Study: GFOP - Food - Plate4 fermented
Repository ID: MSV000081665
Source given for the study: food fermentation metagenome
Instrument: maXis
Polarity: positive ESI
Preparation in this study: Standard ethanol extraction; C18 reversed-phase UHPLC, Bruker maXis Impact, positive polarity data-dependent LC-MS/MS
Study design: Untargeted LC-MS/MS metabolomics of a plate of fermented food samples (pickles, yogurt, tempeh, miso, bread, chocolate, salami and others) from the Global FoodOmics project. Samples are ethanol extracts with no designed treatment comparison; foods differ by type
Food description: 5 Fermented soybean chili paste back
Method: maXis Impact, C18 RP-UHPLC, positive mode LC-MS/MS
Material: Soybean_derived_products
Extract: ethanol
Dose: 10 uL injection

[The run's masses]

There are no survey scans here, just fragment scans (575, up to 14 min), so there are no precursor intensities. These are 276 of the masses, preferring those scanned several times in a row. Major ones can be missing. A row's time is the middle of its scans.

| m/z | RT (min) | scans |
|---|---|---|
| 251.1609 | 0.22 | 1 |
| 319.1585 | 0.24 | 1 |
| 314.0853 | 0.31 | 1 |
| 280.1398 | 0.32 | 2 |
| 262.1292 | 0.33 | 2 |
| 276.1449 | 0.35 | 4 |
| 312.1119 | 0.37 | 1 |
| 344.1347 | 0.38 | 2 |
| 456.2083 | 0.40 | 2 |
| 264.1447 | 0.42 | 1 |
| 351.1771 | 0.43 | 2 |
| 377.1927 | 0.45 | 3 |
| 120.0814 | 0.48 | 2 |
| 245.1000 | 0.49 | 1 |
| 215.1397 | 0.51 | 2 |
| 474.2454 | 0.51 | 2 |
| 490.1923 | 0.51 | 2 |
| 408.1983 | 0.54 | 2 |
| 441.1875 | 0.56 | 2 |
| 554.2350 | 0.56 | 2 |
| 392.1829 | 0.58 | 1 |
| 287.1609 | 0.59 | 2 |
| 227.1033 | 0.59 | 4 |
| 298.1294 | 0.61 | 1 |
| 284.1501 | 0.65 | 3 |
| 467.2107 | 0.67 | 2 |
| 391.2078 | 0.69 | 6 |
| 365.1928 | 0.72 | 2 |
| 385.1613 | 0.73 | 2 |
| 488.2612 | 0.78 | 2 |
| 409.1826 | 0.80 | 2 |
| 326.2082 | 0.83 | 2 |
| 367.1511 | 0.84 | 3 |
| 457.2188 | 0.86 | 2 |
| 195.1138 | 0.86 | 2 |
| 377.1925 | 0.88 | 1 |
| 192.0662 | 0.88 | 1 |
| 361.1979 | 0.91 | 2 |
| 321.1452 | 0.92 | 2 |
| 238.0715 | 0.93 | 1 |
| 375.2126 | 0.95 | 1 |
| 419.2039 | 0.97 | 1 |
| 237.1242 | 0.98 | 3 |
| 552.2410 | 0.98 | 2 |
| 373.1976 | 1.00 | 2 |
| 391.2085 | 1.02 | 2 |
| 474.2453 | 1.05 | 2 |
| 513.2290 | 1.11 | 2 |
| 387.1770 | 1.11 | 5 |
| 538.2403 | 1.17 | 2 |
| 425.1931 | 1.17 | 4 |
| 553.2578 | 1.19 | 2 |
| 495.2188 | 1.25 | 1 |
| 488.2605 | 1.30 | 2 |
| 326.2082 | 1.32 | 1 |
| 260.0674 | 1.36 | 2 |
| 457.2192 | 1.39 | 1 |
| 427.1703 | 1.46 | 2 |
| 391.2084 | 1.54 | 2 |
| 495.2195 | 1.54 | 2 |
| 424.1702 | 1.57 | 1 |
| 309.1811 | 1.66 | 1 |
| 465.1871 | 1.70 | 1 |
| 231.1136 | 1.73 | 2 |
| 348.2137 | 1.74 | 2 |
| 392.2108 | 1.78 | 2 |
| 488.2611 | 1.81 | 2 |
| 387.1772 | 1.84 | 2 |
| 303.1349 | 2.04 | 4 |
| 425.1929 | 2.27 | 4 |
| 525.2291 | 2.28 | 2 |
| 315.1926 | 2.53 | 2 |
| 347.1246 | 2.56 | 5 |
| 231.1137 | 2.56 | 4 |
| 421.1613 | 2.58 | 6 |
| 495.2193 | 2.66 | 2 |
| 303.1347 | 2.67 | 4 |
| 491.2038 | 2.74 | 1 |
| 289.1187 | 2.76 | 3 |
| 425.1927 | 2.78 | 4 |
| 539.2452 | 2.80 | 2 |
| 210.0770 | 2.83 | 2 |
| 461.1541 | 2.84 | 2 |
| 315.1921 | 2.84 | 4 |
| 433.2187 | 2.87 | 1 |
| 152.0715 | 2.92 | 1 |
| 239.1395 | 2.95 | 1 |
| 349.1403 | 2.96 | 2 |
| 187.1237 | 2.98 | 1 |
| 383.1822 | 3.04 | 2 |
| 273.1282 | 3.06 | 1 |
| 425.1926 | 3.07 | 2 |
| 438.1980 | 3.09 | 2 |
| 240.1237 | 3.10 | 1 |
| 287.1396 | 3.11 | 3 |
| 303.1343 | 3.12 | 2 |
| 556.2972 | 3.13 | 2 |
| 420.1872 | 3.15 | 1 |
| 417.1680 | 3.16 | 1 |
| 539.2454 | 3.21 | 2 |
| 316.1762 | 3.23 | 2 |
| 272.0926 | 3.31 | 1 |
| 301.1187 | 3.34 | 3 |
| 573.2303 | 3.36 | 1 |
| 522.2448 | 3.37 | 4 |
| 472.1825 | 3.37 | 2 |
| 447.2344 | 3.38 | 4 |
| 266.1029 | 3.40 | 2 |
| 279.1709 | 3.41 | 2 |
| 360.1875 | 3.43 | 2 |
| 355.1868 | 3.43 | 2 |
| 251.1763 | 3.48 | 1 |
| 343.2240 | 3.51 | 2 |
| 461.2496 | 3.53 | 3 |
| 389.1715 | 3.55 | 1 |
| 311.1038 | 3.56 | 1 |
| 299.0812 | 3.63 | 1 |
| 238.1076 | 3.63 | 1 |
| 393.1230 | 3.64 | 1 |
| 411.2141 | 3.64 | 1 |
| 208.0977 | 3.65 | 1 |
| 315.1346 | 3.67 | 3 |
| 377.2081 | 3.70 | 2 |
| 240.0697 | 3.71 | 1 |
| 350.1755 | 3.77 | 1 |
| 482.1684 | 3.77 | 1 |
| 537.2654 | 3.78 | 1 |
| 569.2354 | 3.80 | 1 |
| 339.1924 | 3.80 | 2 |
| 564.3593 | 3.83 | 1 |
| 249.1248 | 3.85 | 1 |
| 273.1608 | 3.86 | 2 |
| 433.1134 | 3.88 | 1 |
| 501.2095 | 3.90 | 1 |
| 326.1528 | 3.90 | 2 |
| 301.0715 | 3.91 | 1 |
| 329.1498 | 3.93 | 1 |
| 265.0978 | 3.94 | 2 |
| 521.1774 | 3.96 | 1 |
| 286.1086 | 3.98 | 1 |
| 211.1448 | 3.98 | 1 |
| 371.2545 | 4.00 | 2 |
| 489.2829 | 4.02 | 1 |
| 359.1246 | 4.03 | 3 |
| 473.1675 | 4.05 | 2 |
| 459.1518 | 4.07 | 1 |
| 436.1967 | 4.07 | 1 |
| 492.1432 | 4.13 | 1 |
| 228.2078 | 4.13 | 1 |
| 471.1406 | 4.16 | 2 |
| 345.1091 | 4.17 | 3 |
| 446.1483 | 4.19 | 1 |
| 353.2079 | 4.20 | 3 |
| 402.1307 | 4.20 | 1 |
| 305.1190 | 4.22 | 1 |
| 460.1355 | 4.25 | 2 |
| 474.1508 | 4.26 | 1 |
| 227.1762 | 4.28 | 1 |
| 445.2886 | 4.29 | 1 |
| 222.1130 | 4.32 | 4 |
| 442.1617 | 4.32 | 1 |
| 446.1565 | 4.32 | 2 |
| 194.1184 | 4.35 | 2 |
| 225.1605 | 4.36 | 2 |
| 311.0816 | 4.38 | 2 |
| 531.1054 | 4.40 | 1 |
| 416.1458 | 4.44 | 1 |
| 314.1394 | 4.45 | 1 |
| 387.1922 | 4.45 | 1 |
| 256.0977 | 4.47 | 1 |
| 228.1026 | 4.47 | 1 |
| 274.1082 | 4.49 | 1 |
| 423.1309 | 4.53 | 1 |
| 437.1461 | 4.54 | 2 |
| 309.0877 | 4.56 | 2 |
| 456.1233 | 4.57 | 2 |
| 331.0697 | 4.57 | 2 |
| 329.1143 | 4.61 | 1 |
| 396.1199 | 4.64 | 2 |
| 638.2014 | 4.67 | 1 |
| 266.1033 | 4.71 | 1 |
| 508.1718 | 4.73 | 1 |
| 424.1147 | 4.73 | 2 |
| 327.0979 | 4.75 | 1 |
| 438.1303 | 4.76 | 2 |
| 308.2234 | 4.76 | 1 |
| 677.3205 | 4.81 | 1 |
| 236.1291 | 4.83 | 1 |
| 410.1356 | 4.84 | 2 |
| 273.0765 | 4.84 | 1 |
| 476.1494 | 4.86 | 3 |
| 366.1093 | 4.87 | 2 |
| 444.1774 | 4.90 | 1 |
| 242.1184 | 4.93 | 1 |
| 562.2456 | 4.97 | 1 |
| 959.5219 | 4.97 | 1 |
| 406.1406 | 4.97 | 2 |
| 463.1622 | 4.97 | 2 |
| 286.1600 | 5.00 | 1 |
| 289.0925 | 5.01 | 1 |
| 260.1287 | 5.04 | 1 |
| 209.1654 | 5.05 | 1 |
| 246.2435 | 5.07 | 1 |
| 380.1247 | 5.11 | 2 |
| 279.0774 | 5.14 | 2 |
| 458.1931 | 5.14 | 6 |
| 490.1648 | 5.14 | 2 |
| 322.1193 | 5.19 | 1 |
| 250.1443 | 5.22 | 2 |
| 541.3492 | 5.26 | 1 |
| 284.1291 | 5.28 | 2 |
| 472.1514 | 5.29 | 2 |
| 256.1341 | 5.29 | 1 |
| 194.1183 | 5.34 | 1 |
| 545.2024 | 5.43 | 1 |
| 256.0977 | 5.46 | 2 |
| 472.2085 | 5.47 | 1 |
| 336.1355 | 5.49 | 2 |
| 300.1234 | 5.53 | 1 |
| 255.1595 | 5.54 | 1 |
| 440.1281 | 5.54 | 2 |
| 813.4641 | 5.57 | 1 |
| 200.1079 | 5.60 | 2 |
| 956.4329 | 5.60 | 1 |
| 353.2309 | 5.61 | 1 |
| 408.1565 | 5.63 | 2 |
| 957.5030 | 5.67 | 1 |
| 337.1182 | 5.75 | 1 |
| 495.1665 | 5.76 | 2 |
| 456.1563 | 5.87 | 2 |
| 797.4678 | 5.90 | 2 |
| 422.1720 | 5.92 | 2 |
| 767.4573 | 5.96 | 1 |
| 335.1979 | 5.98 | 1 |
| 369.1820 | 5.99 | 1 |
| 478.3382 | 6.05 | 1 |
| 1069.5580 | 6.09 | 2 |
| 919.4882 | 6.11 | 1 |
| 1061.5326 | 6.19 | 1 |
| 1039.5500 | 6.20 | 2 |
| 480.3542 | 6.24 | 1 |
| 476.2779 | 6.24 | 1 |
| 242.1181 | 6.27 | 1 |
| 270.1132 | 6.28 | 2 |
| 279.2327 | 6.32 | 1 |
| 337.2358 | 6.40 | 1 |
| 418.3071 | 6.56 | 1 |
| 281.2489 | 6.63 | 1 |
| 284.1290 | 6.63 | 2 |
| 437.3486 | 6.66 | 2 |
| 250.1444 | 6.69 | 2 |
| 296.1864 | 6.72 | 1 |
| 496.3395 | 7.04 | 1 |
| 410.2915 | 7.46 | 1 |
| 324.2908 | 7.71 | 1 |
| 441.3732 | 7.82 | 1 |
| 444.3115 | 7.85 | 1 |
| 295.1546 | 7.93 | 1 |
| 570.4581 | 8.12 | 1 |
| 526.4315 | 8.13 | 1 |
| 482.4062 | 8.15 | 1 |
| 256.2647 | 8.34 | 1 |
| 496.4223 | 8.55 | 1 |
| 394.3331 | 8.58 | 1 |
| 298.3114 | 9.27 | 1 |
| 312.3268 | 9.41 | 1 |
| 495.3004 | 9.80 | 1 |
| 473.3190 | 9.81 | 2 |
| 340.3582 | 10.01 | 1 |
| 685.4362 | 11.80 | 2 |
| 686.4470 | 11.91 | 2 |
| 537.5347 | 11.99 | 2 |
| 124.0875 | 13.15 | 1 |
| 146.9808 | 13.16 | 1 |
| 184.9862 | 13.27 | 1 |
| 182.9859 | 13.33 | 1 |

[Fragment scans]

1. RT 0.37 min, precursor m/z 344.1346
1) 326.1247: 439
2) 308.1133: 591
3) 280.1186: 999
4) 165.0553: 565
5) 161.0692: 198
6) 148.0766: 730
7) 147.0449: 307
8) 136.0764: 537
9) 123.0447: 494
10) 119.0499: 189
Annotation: Likely N-Fructosyl tyrosine, O=C(O)C(Cc1ccc(O)cc1)NCC1(O)OC(CO)C(O)C1O or a close isomer (C15H21NO8, [M+H]+). Estimated probability 0.81.
Peak formulas, by exact mass: 326.1247: C15H20NO7+; 308.1133: C15H18NO6+; 280.1186: C14H18NO5+; 165.0553: C9H9O3+; 148.0766: C9H10NO+; 147.0449: C9H7O2+; 136.0764: C8H10NO+; 123.0447: C7H7O2+; 119.0499: C8H7O+
Candidates for C15H21NO8 [M+H]+, with the chance of each: N-(1-deoxy-fructopyranos-1-yl)-tyrosine betaine, O=C(O)C(Cc1ccc(O)cc1)NCC1(O)OCC(O)C(O)C1O: 16%; N-Fructosyl tyrosine, O=C(O)C(Cc1ccc(O)cc1)NCC1(O)OC(CO)C(O)C1O: 16%; O=C(O)C(Cc1ccc(O)cc1)NCC(=O)C(O)C(O)C(O)CO: 4%; something else: 64%

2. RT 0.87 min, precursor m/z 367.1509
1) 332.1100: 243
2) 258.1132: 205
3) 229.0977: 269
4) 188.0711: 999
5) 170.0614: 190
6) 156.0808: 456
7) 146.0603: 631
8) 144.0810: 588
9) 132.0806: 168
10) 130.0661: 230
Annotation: Formula C17H22N2O7, ion [M+H]+. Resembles 1-beta-D-Glucopyranosyl-L-tryptophan (NC(Cc1cn(C2OC(CO)C(O)C(O)C2O)c2ccccc12)C(=O)O) but not peak for peak; possibly an isomer.
Peak formulas, by exact mass: 258.1132: C15H16NO3+; 229.0977: C13H13N2O2+; 188.0711: C11H10NO2+; 170.0614: C11H8NO+; 156.0808: C11H10N+; 146.0603: C9H8NO+; 144.0810: C10H10N+; 132.0806: C9H10N+; 130.0661: C9H8N+

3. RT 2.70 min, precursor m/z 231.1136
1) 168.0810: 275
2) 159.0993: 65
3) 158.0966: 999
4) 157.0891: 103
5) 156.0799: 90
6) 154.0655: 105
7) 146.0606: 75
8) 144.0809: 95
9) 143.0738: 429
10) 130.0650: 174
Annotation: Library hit: Tetrahydroharman-3-carboxylic acid; C13H14N2O2; [M+H]+; CC1NC(C(=O)O)Cc2c1[nH]c1ccccc21.
Peak formulas, by exact mass: 168.0810: C12H10N+; 158.0966: C11H12N+; 157.0891: C11H11N+•; 154.0655: C11H8N+; 146.0606: C9H8NO+; 144.0809: C10H10N+; 143.0738: C10H9N+•; 130.0650: C9H8N+ indolylmethyl (quinolinium)

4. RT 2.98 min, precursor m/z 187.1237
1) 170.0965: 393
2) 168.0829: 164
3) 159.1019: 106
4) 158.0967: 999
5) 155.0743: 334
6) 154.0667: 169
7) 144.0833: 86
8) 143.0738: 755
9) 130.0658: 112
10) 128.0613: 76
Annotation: Tentatively Tetrahydroharman, CC1NCCc2c1[nH]c1ccccc21 (C12H14N2, [M+H]+). Estimated probability 0.63.
Peak formulas, by exact mass: 170.0965: C12H12N+; 158.0967: C11H12N+; 155.0743: C11H9N+•; 143.0738: C10H9N+•; 130.0658: C9H8N+
Candidates for C12H14N2 [M+H]+, with the chance of each: Tetrahydroharman, CC1NCCc2c1[nH]c1ccccc21: 63%; 1-methyl-2,3,4,5-tetrahydro-1H-pyrido[4,3-b]indole, CC1NCCc2[nH]c3ccccc3c21: 6%; something else: 31%

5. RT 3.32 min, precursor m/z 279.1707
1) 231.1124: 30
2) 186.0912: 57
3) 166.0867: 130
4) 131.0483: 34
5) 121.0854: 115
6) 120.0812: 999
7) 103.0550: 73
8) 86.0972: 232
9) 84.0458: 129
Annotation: [M+H]+ of C15H22N2O3; a weak lead is H-Phe-Leu-OH, CC(C)CC(NC(=O)C(N)Cc1ccccc1)C(=O)O or something close to it. Estimated probability 0.53. Likely class: Carboxylic acids and derivatives.
Peak formulas, by exact mass: 186.0912: C12H12NO+; 166.0867: C9H12NO2+; 120.0812: C8H10N+; 103.0550: C8H7+; 86.0972: C5H12N+

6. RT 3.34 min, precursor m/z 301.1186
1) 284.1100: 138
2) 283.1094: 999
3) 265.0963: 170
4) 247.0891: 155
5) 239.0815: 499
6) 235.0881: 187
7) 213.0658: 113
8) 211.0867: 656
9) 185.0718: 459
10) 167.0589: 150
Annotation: Tentatively 3,4,5-trihydroxy-1-(9H-pyrido[3,4-b]indol-1-yl)pentan-1-one, O=C(CC(O)C(O)CO)c1nccc2c1[nH]c1ccccc12 (C16H16N2O4, [M+H]+). Estimated probability 0.53.
Peak formulas, by exact mass: 283.1094: C16H15N2O3+; 239.0815: C14H11N2O2+; 235.0881: C15H11N2O+; 213.0658: C12H9N2O2+; 211.0867: C13H11N2O+; 185.0718: C11H9N2O+; 167.0589: C8H9NO3+•
Candidates for C16H16N2O4 [M+H]+, with the chance of each: 3,4,5-trihydroxy-1-(9H-pyrido[3,4-b]indol-1-yl)pentan-1-one, O=C(CC(O)C(O)CO)c1nccc2c1[nH]c1ccccc12: 53%; something else: 47%

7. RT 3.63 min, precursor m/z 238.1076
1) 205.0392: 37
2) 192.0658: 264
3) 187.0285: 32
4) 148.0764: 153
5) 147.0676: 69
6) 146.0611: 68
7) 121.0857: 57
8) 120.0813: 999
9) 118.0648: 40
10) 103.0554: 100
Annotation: [M+H]+ of C12H15NO4, probably N-lactoyl-phenylalanine, CC(O)C(=O)NC(Cc1ccccc1)C(=O)O. Estimated probability 0.87.
Peak formulas, by exact mass: 192.0658: C10H10NO3+; 148.0764: C9H10NO+; 146.0611: C9H8NO+; 120.0813: C8H10N+ phenylalanine immonium; 118.0648: C8H8N+; 103.0554: C8H7+
Candidates for C12H15NO4 [M+H]+, with the chance of each: N-lactoyl-phenylalanine, CC(O)C(=O)NC(Cc1ccccc1)C(=O)O: 87%; something else: 13%

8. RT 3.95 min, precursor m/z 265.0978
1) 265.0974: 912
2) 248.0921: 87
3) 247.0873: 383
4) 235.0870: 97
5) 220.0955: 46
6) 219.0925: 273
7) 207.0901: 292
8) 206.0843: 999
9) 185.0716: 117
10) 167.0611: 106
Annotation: [M+H]+ of C16H12N2O2, probably Perlolyrine, OCc1ccc(-c2nccc3c2[nH]c2ccccc23)o1. Estimated probability 0.74.
Peak formulas, by exact mass: 265.0974: precursor; 247.0873: C16H11N2O+; 235.0870: C15H11N2O+; 219.0925: C15H11N2+; 206.0843: C14H10N2+•; 185.0716: C11H9N2O+; 167.0611: C11H7N2+
Candidates for C16H12N2O2 [M+H]+, with the chance of each: Perlolyrine, OCc1ccc(-c2nccc3c2[nH]c2ccccc23)o1: 74%; something else: 26%

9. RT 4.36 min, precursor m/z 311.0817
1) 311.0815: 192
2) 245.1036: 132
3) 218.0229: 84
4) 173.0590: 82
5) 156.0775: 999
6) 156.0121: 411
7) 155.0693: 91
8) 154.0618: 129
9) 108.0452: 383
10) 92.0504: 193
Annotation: [M+H]+ of C12H14N4O4S, probably Sulfadimethoxine, COc1cc(NS(=O)(=O)c2ccc(N)cc2)nc(OC)n1. Estimated probability 0.79.
Peak formulas, by exact mass: 311.0815: precursor; 245.1036: C12H13N4O2+; 156.0775: C6H10N3O2+; 156.0121: C6H6NO2S+; 154.0618: C6H8N3O2+; 108.0452: C6H6NO+; 92.0504: C6H6N+
Candidates for C12H14N4O4S [M+H]+, with the chance of each: Sulfadimethoxine, COc1cc(NS(=O)(=O)c2ccc(N)cc2)nc(OC)n1: 79%; sulphamoprine, COc1cc(OC)nc(NS(=O)(=O)c2ccc(N)cc2)n1: 9%; Sulfadoxine, COc1ncnc(NS(=O)(=O)c2ccc(N)cc2)c1OC: 5%; something else: 7%

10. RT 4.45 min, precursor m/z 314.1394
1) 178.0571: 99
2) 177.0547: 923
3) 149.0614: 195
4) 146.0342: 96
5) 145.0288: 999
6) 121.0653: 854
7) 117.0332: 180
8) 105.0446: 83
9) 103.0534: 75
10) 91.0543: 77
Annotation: feruloyltyramine, C18H19NO4, [M+H]+, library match (level 2). SMILES c1(CCNC(=O)C=Cc2ccc(O)c(OC)c2)ccc(O)cc1.
Peak formulas, by exact mass: 177.0547: C10H9O3+ feruloyl acylium; 145.0288: C9H5O2+; 121.0653: C8H9O+; 117.0332: C8H5O+; 91.0543: C7H7+ benzyl/tropylium

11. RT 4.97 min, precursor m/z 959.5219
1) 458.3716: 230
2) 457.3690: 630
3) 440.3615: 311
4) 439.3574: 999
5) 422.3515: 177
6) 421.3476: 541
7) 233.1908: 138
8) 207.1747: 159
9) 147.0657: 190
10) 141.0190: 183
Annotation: [M+H]+ of C48H78O19; a weak lead is CC1OC(OC2C(OC3C(OC4CCC5(C)C(CCC6(C)C5CC=C5C7CC(C)(CO)CC(O)C7(C)CCC56C)C4(C)CO)OC(C(=O)O)C(O)C3O)OC(CO)C(O)C2O)C(O)C(O)C1O or something close to it. Estimated probability 0.53.
Peak formulas, by exact mass: 457.3690: C30H49O3+; 439.3574: C30H47O2+; 421.3476: C30H45O+; 233.1908: C16H25O+; 207.1747: C14H23O+; 147.0657: C6H11O4+; 141.0190: C6H5O4+
Candidates for C48H78O19 [M+H]+, with the chance of each: CC1OC(OC2C(OC3C(OC4CCC5(C)C(CCC6(C)C5CC=C5C7CC(C)(CO)CC(O)C7(C)CCC56C)C4(C)CO)OC(C(=O)O)C(O)C3O)OC(CO)C(O)C2O)C(O)C(O)C1O: 26%; soyasaponin A3, CC1OC(OC2C(OC3C(OC4CCC5(C)C(CCC6(C)C5CC=C5C7CC(C)(C)C(O)C(O)C7(C)CCC56C)C4(C)CO)OC(C(=O)O)C(O)C3O)OC(CO)C(O)C2O)C(O)C(O)C1O: 11%; CC1OC(OC2C(OC3C(OC4CCC5(C)C(CCC6(C)C5CC=C5C7CC(C)(CO)C(C)C(O)C7(C)CCC56C)C4CO)OC(C(=O)O)C(O)C3O)OC(CO)C(O)C2O)C(O)C(O)C1O: 5%; something else: 58%

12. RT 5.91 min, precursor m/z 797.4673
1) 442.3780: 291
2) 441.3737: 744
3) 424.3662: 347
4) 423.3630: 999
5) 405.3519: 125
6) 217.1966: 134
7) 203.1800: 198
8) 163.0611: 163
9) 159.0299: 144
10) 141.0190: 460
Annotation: [M+H]+ of C42H68O14; a weak lead is Soyasaponin III, CC1(C)CC(O)C2(C)CCC3(C)C(=CCC4C5(C)CCC(OC6OC(C(=O)O)C(O)C(O)C6OC6OC(CO)C(O)C(O)C6O)C(C)(CO)C5CCC43C)C2C1 or something close to it. Estimated probability 0.69.
Peak formulas, by exact mass: 441.3737: C30H49O2+; 423.3630: C30H47O+; 405.3519: C30H45+; 217.1966: C16H25+; 203.1800: C15H23+; 163.0611: C6H11O5+; 159.0299: C6H7O5+; 141.0190: C6H5O4+

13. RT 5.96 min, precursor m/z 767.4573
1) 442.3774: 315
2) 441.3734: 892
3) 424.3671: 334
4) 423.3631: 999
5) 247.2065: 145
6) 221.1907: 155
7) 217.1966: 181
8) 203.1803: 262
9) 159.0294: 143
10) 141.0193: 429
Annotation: Likely Soyasaponin IV, CC1(C)CC(O)C2(C)CCC3(C)C(=CCC4C5(C)CCC(OC6OC(C(=O)O)C(O)C(O)C6OC6OCC(O)C(O)C6O)C(C)(CO)C5CCC43C)C2C1 or a close isomer (C41H66O13, [M+H]+). Estimated probability 0.85.
Peak formulas, by exact mass: 441.3734: C30H49O2+; 423.3631: C30H47O+; 247.2065: C17H27O+; 221.1907: C15H25O+; 217.1966: C16H25+; 203.1803: C15H23+; 159.0294: C6H7O5+; 141.0193: C6H5O4+
Candidates for C41H66O13 [M+H]+, with the chance of each: Soyasaponin IV, CC1(C)CC(O)C2(C)CCC3(C)C(=CCC4C5(C)CCC(OC6OC(C(=O)O)C(O)C(O)C6OC6OCC(O)C(O)C6O)C(C)(CO)C5CCC43C)C2C1: 31%; CC1(C)CC(O)C2(C)CCC3(C)C(=CCC4C5(C)CCC(OC6OC(C(=O)O)C(O)C(O)C6OC6OC(CO)C(O)C6O)C(C)(CO)C5CCC43C)C2C1: 5%; something else: 64%

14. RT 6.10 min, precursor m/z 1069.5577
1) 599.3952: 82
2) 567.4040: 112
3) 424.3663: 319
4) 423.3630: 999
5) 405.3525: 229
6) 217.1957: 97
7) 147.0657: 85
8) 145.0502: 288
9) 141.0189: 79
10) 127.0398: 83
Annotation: Likely Soyasaponin bg, CC1=C(O)C(=O)CC(OC2CC(C)(C)CC3C4=CCC5C6(C)CCC(OC7OC(C(=O)O)C(O)C(O)C7OC7OC(CO)C(O)C(O)C7OC7OC(C)C(O)C(O)C7O)C(C)(CO)C6CCC5(C)C4(C)CCC23C)O1 or a close isomer (C54H84O21, [M+H]+). Estimated probability 0.72.
Peak formulas, by exact mass: 599.3952: C36H55O7+; 423.3630: C30H47O+; 405.3525: C30H45+; 217.1957: C16H25+; 147.0657: C6H11O4+; 145.0502: C6H9O4+; 141.0189: C6H5O4+; 127.0398: C6H7O3+

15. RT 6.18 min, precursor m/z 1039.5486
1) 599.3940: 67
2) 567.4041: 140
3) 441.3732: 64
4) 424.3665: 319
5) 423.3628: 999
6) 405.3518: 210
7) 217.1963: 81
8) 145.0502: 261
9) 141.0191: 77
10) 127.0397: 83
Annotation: Likely 3-Rha(1-2)Ara(1-2)GluA-22-DDMP Soyasaponenol B (NMR), CC1=C(O)C(=O)CC(OC2CC(C)(C)CC3C4=CCC5C6(C)CCC(OC7OC(C(=O)O)C(O)C(O)C7OC7OCC(O)C(O)C7OC7OC(C)C(O)C(O)C7O)C(C)(CO)C6CCC5(C)C4(C)CCC23C)O1 or a close isomer (C53H82O20, [M+H]+). Estimated probability 0.80. Likely class: Organooxygen compounds.
Peak formulas, by exact mass: 599.3940: C36H55O7+; 441.3732: C30H49O2+; 423.3628: C30H47O+; 405.3518: C30H45+; 217.1963: C16H25+; 145.0502: C6H9O4+; 141.0191: C6H5O4+; 127.0397: C6H7O3+

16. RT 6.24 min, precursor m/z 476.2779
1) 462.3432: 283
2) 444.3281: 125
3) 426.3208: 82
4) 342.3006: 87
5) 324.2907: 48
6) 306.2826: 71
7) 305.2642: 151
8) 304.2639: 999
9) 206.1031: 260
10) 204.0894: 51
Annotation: [M+H]+ of C23H42NO7P; a weak lead is GP-NAE 18:3, CCC=CCC=CCC=CCCCCCCCC(=O)NCCOP(=O)(O)OCC(O)CO or something close to it. Estimated probability 0.55.
Peak formulas, by exact mass: 342.3006: C20H40NO3+; 324.2907: C20H38NO2+; 304.2639: C20H34NO+

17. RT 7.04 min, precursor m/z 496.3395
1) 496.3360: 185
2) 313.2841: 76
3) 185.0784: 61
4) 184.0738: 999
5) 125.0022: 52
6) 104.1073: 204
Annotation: [M+H]+ of LPC 16:0, C24H50NO7P (rule-based lipid annotation).
Peak formulas, by exact mass: 496.3360: precursor; 184.0738: C5H15NO4P+; 104.1073: C5H14NO+

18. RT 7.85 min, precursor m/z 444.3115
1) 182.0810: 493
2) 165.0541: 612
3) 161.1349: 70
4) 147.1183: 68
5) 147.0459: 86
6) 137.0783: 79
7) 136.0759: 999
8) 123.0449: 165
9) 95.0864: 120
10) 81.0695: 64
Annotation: [M+H]+ of FA 18:2 amide of tyrosine, C27H41NO4; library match, given at the level the spectrum supports.
Peak formulas, by exact mass: 182.0810: C9H12NO3+; 147.1183: C11H15+; 136.0759: C8H10NO+; 123.0449: C7H7O2+; 95.0864: C7H11+; 81.0695: C6H9+

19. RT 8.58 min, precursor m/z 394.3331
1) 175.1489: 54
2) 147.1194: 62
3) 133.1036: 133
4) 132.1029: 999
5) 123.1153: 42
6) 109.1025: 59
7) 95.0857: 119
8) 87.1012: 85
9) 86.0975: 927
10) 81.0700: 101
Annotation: A weak lead: FA 18:2 amide of leucine, C24H43NO3, [M+H]+. Estimated probability 0.64.
Peak formulas, by exact mass: 175.1489: C13H19+; 132.1029: C6H14NO2+; 109.1025: C8H13+; 95.0857: C7H11+; 86.0975: C5H12N+; 81.0700: C6H9+

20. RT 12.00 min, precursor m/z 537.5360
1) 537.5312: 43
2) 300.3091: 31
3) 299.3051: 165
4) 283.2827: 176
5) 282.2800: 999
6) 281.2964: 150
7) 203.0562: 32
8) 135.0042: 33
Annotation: [M+H]+ of C34H68N2O2; a weak lead is N-[2-(hexadecanoylamino)ethyl]hexadecanamide, CCCCCCCCCCCCCCCC(=O)NCCNC(=O)CCCCCCCCCCCCCCC or something close to it. This scan alone may not settle the call. Estimated probability 0.68.
Peak formulas, by exact mass: 537.5312: precursor; 282.2800: C18H36NO+; 281.2964: C18H37N2+

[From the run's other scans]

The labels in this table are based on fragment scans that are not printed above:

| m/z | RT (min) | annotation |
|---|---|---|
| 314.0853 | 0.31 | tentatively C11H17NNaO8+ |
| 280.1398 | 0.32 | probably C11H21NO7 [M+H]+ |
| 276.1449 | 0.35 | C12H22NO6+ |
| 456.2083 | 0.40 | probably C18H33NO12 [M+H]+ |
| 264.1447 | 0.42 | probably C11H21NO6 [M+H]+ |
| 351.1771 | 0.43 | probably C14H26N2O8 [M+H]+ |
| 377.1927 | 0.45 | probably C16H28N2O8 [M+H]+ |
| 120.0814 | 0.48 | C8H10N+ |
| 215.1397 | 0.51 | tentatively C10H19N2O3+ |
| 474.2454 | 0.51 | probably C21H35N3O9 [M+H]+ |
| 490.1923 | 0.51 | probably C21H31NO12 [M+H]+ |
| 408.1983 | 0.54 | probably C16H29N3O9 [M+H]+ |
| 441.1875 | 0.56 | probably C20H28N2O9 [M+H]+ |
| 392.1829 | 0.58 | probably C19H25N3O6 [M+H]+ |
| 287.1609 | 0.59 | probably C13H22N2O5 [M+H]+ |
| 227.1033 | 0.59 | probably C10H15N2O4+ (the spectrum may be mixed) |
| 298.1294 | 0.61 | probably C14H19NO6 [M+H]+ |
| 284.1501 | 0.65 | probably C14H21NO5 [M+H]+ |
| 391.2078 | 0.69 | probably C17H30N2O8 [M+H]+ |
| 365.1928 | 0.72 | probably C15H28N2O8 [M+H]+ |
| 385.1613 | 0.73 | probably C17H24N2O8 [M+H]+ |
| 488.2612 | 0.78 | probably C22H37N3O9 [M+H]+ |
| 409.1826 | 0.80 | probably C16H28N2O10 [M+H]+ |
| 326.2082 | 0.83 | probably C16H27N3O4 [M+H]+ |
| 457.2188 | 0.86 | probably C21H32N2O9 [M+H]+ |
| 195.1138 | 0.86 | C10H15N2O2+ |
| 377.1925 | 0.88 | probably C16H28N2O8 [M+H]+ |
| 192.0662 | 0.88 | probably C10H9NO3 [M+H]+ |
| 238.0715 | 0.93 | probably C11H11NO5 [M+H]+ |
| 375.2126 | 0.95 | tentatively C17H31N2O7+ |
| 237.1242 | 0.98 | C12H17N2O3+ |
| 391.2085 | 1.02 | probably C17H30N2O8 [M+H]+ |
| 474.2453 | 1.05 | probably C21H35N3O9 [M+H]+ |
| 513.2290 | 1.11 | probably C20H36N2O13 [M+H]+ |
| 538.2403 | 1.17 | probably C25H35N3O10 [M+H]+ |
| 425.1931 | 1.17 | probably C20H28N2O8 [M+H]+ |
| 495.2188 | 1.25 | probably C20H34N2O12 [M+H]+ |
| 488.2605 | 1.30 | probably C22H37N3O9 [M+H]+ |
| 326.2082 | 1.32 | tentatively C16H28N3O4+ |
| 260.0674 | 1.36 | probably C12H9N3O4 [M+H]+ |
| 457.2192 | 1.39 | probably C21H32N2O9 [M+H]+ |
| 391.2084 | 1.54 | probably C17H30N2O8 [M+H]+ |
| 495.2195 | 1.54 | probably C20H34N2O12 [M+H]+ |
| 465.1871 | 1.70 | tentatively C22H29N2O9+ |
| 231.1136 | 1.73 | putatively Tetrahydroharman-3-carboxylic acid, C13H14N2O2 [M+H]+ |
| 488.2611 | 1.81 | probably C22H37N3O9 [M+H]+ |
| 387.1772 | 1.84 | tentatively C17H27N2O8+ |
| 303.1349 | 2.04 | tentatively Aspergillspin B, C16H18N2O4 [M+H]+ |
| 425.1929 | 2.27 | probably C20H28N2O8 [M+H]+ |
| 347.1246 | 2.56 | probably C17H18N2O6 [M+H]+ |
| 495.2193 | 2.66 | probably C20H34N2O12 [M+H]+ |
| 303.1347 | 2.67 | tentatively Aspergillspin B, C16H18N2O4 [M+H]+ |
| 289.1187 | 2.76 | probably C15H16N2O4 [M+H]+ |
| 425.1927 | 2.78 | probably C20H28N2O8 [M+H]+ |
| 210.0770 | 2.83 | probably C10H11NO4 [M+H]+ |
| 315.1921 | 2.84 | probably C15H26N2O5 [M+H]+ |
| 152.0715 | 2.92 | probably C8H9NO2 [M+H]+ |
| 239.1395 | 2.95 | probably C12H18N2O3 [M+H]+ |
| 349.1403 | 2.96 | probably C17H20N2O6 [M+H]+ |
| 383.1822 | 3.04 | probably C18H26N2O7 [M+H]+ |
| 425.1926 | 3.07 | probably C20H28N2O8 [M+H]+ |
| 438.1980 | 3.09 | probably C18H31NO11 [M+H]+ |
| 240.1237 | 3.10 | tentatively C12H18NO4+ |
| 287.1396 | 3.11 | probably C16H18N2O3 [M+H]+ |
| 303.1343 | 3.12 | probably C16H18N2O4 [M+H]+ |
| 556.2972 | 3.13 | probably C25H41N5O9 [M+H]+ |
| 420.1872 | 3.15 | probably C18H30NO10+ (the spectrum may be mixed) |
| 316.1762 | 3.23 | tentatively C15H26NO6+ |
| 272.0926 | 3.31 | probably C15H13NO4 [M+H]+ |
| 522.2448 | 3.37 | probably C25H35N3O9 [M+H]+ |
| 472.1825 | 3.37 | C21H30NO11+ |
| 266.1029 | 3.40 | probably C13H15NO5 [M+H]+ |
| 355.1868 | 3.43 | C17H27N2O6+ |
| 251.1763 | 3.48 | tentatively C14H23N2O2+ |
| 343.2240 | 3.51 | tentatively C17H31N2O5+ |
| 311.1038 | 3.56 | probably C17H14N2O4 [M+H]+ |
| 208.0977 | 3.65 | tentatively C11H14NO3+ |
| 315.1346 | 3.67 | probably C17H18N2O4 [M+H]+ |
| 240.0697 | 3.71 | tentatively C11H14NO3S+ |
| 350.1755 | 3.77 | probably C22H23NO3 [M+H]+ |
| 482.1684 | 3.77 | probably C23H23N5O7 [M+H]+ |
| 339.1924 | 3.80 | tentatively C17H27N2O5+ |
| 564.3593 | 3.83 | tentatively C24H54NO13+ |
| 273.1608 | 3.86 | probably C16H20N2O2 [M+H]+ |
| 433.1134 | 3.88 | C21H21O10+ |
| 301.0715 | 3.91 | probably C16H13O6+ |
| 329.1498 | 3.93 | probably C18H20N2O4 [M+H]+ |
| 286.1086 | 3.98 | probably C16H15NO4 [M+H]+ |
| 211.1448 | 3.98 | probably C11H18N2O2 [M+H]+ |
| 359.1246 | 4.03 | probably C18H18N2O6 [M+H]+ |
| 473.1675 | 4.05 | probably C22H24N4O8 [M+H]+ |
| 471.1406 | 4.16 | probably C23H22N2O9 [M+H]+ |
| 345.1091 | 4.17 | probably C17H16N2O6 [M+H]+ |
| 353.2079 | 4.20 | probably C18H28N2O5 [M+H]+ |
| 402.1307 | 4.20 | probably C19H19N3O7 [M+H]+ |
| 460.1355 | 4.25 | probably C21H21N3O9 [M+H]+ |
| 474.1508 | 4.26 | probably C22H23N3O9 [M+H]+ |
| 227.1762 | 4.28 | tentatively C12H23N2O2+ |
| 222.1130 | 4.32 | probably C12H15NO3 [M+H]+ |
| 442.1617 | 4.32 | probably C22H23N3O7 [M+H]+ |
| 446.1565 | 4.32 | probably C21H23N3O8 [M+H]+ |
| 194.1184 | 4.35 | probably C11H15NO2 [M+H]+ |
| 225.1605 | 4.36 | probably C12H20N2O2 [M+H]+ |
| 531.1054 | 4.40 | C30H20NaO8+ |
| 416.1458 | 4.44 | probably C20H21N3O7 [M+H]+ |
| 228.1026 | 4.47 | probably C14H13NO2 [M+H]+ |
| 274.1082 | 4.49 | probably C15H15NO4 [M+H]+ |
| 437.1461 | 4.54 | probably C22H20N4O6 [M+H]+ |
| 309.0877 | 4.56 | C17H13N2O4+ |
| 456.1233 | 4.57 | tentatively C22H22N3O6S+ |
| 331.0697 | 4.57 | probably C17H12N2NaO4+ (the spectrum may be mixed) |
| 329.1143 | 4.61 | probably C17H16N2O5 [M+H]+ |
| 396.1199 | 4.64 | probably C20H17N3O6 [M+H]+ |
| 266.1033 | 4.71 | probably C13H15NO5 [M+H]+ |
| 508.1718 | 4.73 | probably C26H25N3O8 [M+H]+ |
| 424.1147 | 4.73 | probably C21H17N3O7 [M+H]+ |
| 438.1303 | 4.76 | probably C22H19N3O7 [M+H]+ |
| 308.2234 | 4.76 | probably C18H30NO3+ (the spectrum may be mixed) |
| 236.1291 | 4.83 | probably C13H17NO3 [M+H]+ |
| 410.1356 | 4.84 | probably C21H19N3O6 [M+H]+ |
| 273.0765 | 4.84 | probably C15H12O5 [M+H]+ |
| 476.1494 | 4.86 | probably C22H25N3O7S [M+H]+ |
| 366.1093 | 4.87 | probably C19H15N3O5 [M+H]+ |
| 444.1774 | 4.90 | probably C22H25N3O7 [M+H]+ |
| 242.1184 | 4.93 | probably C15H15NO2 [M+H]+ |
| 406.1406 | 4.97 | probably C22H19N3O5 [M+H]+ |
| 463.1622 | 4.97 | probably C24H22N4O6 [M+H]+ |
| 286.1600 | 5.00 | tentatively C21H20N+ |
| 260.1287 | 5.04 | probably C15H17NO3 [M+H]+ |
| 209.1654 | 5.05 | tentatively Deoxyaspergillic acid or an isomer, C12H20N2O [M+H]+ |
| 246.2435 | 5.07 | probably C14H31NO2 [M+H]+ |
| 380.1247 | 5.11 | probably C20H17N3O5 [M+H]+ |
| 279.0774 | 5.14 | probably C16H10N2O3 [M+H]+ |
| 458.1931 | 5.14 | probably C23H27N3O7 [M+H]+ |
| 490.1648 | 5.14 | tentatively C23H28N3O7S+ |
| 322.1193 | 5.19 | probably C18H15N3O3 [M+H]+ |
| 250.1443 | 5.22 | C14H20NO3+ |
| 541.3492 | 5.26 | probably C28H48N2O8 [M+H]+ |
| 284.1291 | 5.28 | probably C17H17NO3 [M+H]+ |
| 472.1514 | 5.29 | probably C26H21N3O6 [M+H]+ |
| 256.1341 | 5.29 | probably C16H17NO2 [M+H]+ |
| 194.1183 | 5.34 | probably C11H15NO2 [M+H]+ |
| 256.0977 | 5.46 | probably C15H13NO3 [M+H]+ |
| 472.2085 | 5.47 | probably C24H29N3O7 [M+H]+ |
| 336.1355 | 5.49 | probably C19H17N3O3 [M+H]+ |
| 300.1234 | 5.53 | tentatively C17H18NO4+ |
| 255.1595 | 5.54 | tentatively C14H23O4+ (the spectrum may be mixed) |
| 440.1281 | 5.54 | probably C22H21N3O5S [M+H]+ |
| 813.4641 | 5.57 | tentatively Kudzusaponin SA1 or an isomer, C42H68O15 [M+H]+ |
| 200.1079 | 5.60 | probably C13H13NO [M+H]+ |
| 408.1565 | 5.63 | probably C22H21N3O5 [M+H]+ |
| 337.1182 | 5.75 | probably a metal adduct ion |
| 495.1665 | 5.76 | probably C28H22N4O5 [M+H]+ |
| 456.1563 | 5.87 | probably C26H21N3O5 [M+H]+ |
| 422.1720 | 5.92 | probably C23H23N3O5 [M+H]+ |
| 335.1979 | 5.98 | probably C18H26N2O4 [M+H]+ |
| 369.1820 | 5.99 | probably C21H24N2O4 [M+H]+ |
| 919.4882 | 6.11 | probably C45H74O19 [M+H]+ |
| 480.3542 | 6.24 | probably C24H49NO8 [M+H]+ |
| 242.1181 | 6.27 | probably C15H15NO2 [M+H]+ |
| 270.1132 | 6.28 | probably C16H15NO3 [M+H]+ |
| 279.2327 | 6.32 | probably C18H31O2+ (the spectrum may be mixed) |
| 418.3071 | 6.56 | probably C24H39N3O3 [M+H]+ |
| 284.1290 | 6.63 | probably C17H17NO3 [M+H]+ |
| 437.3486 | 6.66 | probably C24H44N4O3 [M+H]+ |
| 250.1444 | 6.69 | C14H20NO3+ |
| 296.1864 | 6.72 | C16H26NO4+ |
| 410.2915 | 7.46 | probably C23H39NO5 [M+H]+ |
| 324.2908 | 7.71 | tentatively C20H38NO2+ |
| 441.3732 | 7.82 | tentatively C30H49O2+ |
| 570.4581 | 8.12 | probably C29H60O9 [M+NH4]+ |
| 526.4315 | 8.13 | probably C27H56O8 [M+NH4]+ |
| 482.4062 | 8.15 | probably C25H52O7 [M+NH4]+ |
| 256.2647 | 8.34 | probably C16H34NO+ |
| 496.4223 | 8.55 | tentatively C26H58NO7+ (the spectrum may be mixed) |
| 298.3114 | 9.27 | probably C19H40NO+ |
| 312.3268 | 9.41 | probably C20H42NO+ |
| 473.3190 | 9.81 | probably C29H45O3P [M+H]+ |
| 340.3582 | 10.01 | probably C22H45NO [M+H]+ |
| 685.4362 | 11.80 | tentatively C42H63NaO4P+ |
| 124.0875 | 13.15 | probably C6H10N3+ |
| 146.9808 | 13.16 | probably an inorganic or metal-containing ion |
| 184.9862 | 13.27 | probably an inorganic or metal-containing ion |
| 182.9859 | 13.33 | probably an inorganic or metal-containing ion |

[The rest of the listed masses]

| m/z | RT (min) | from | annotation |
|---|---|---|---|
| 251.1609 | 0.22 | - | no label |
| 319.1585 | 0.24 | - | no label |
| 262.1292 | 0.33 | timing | probably [M+H-H2O]+ of the molecule that gives 280.1398 (C11H21NO7) |
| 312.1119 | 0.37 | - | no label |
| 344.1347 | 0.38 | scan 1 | likely N-Fructosyl tyrosine or an isomer, C15H21NO8 [M+H]+ |
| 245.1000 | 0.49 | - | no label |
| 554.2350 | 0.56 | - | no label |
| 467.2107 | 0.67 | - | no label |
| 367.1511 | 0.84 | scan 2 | tentatively 1-beta-D-Glucopyranosyl-L-tryptophan or an isomer, C17H22N2O7 [M+H]+ |
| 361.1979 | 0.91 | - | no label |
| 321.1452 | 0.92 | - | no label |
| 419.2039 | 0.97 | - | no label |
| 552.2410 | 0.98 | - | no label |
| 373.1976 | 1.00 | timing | probably [M+H-H2O]+ of the molecule that gives 391.2085 (C17H30N2O8) |
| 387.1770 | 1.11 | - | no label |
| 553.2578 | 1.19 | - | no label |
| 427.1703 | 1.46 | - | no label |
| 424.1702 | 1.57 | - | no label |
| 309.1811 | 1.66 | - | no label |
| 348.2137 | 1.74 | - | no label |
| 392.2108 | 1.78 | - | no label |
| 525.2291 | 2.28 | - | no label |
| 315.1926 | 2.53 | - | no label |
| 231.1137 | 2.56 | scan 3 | putatively Tetrahydroharman-3-carboxylic acid, C13H14N2O2 [M+H]+ |
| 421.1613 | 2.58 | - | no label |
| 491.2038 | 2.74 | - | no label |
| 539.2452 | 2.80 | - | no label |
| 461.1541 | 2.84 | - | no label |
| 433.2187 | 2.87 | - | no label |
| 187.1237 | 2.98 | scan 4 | tentatively Tetrahydroharman, C12H14N2 [M+H]+ |
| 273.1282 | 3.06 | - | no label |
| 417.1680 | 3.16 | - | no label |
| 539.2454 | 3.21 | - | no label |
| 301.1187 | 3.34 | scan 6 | tentatively 3,4,5-trihydroxy-1-(9H-pyrido[3,4-b]indol-1-yl)pentan-1-one, C16H16N2O4 [M+H]+ |
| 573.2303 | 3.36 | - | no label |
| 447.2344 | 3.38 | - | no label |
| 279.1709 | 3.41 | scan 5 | tentatively H-Phe-Leu-OH or an isomer, C15H22N2O3 [M+H]+ |
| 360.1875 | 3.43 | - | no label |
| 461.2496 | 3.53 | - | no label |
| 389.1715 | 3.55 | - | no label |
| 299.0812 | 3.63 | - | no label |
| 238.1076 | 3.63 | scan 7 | likely N-lactoyl-phenylalanine, C12H15NO4 [M+H]+ |
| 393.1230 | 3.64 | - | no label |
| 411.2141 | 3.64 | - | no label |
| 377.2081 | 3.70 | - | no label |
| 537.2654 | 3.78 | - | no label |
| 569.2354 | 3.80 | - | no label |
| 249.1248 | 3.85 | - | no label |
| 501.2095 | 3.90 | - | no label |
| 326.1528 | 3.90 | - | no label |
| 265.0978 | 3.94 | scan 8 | likely Perlolyrine, C16H12N2O2 [M+H]+ |
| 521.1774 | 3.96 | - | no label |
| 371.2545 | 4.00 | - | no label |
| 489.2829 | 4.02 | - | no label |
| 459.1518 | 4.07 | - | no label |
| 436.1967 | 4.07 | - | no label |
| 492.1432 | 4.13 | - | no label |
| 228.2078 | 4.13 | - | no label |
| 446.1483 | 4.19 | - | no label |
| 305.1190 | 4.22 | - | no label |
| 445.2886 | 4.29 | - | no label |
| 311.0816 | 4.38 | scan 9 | likely Sulfadimethoxine, C12H14N4O4S [M+H]+, often an added standard |
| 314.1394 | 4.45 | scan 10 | putatively feruloyltyramine, C18H19NO4 [M+H]+ |
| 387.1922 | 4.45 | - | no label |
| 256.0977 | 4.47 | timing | probably [M+H-H2O]+ of the molecule that gives 274.1082 (C15H15NO4) |
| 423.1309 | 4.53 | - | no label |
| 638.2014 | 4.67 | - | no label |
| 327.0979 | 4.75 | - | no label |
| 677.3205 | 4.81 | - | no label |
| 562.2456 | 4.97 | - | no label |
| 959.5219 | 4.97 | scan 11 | tentatively CC1OC(OC2C(OC3C(OC4CCC5(C)C(CCC6(C)C5CC=C5C7CC(C)(CO)CC(O)C7(C)CCC56C)C4(C)CO)OC(C(=O)O)C(O)C3O)OC(CO)C(O)C2O)C(O)C(O)C1O or an isomer, C48H78O19 [M+H]+ |
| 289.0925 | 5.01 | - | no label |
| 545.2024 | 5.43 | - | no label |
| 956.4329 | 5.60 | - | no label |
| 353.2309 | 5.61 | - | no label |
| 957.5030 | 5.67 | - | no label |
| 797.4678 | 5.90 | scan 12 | tentatively Soyasaponin III or an isomer, C42H68O14 [M+H]+ |
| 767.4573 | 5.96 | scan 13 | likely Soyasaponin IV or an isomer, C41H66O13 [M+H]+ |
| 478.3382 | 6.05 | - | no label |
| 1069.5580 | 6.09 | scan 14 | likely Soyasaponin bg or an isomer, C54H84O21 [M+H]+ |
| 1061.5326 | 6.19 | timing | probably [M+Na]+ of the molecule that gives 1039.5500 (C53H82O20) |
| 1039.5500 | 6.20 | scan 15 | likely 3-Rha(1-2)Ara(1-2)GluA-22-DDMP Soyasaponenol B (NMR) or an isomer, C53H82O20 [M+H]+ |
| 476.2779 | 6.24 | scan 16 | tentatively GP-NAE 18:3 or an isomer, C23H42NO7P [M+H]+ |
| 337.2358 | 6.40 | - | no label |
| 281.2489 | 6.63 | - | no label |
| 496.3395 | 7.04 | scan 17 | LPC 16:0, C24H50NO7P [M+H]+ |
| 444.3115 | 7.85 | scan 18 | putatively FA 18:2 amide of tyrosine, C27H41NO4 [M+H]+ |
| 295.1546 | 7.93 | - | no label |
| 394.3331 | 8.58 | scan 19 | tentatively FA 18:2 amide of leucine, C24H43NO3 [M+H]+ |
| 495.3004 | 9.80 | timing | probably [M+Na]+ of the molecule that gives 473.3190 (C29H45O3P) |
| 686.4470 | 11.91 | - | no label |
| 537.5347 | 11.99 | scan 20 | tentatively N-[2-(hexadecanoylamino)ethyl]hexadecanamide or an isomer, C34H68N2O2 [M+H]+, usually a lab contaminant |

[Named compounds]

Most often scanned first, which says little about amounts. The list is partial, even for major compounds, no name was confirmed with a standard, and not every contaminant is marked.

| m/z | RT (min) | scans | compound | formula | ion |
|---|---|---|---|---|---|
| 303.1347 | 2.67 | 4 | tentatively Aspergillspin B | C16H18N2O4 | [M+H]+ |
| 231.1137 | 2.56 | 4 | putatively Tetrahydroharman-3-carboxylic acid | C13H14N2O2 | [M+H]+ |
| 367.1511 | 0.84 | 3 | tentatively 1-beta-D-Glucopyranosyl-L-tryptophan or an isomer | C17H22N2O7 | [M+H]+ |
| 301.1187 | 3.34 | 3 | tentatively 3,4,5-trihydroxy-1-(9H-pyrido[3,4-b]indol-1-yl)pentan-1-one | C16H16N2O4 | [M+H]+ |
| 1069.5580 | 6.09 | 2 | likely Soyasaponin bg or an isomer | C54H84O21 | [M+H]+ |
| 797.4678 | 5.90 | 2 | tentatively Soyasaponin III or an isomer | C42H68O14 | [M+H]+ |
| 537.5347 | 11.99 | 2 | tentatively N-[2-(hexadecanoylamino)ethyl]hexadecanamide or an isomer, usually a lab contaminant | C34H68N2O2 | [M+H]+ |
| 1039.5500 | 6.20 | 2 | likely 3-Rha(1-2)Ara(1-2)GluA-22-DDMP Soyasaponenol B (NMR) or an isomer | C53H82O20 | [M+H]+ |
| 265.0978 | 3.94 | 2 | likely Perlolyrine | C16H12N2O2 | [M+H]+ |
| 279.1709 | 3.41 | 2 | tentatively H-Phe-Leu-OH or an isomer | C15H22N2O3 | [M+H]+ |
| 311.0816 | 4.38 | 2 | likely Sulfadimethoxine, often an added standard | C12H14N4O4S | [M+H]+ |
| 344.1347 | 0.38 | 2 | likely N-Fructosyl tyrosine or an isomer | C15H21NO8 | [M+H]+ |
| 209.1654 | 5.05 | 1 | tentatively Deoxyaspergillic acid or an isomer | C12H20N2O | [M+H]+ |
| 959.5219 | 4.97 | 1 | tentatively CC1OC(OC2C(OC3C(OC4CCC5(C)C(CCC6(C)C5CC=C5C7CC(C)(CO)CC(O)C7(C)CCC56C)C4(C)CO)OC(C(=O)O)C(O)C3O)OC(CO)C(O)C2O)C(O)C(O)C1O or an isomer | C48H78O19 | [M+H]+ |
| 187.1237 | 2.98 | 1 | tentatively Tetrahydroharman | C12H14N2 | [M+H]+ |
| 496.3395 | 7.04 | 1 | LPC 16:0 | C24H50NO7P | [M+H]+ |
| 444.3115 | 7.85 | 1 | putatively FA 18:2 amide of tyrosine | C27H41NO4 | [M+H]+ |
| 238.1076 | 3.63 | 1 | likely N-lactoyl-phenylalanine | C12H15NO4 | [M+H]+ |
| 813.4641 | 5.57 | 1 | tentatively Kudzusaponin SA1 or an isomer | C42H68O15 | [M+H]+ |
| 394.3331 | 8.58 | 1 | tentatively FA 18:2 amide of leucine | C24H43NO3 | [M+H]+ |
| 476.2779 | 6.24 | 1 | tentatively GP-NAE 18:3 or an isomer | C23H42NO7P | [M+H]+ |
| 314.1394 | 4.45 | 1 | putatively feruloyltyramine | C18H19NO4 | [M+H]+ |
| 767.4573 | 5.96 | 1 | likely Soyasaponin IV or an isomer | C41H66O13 | [M+H]+ |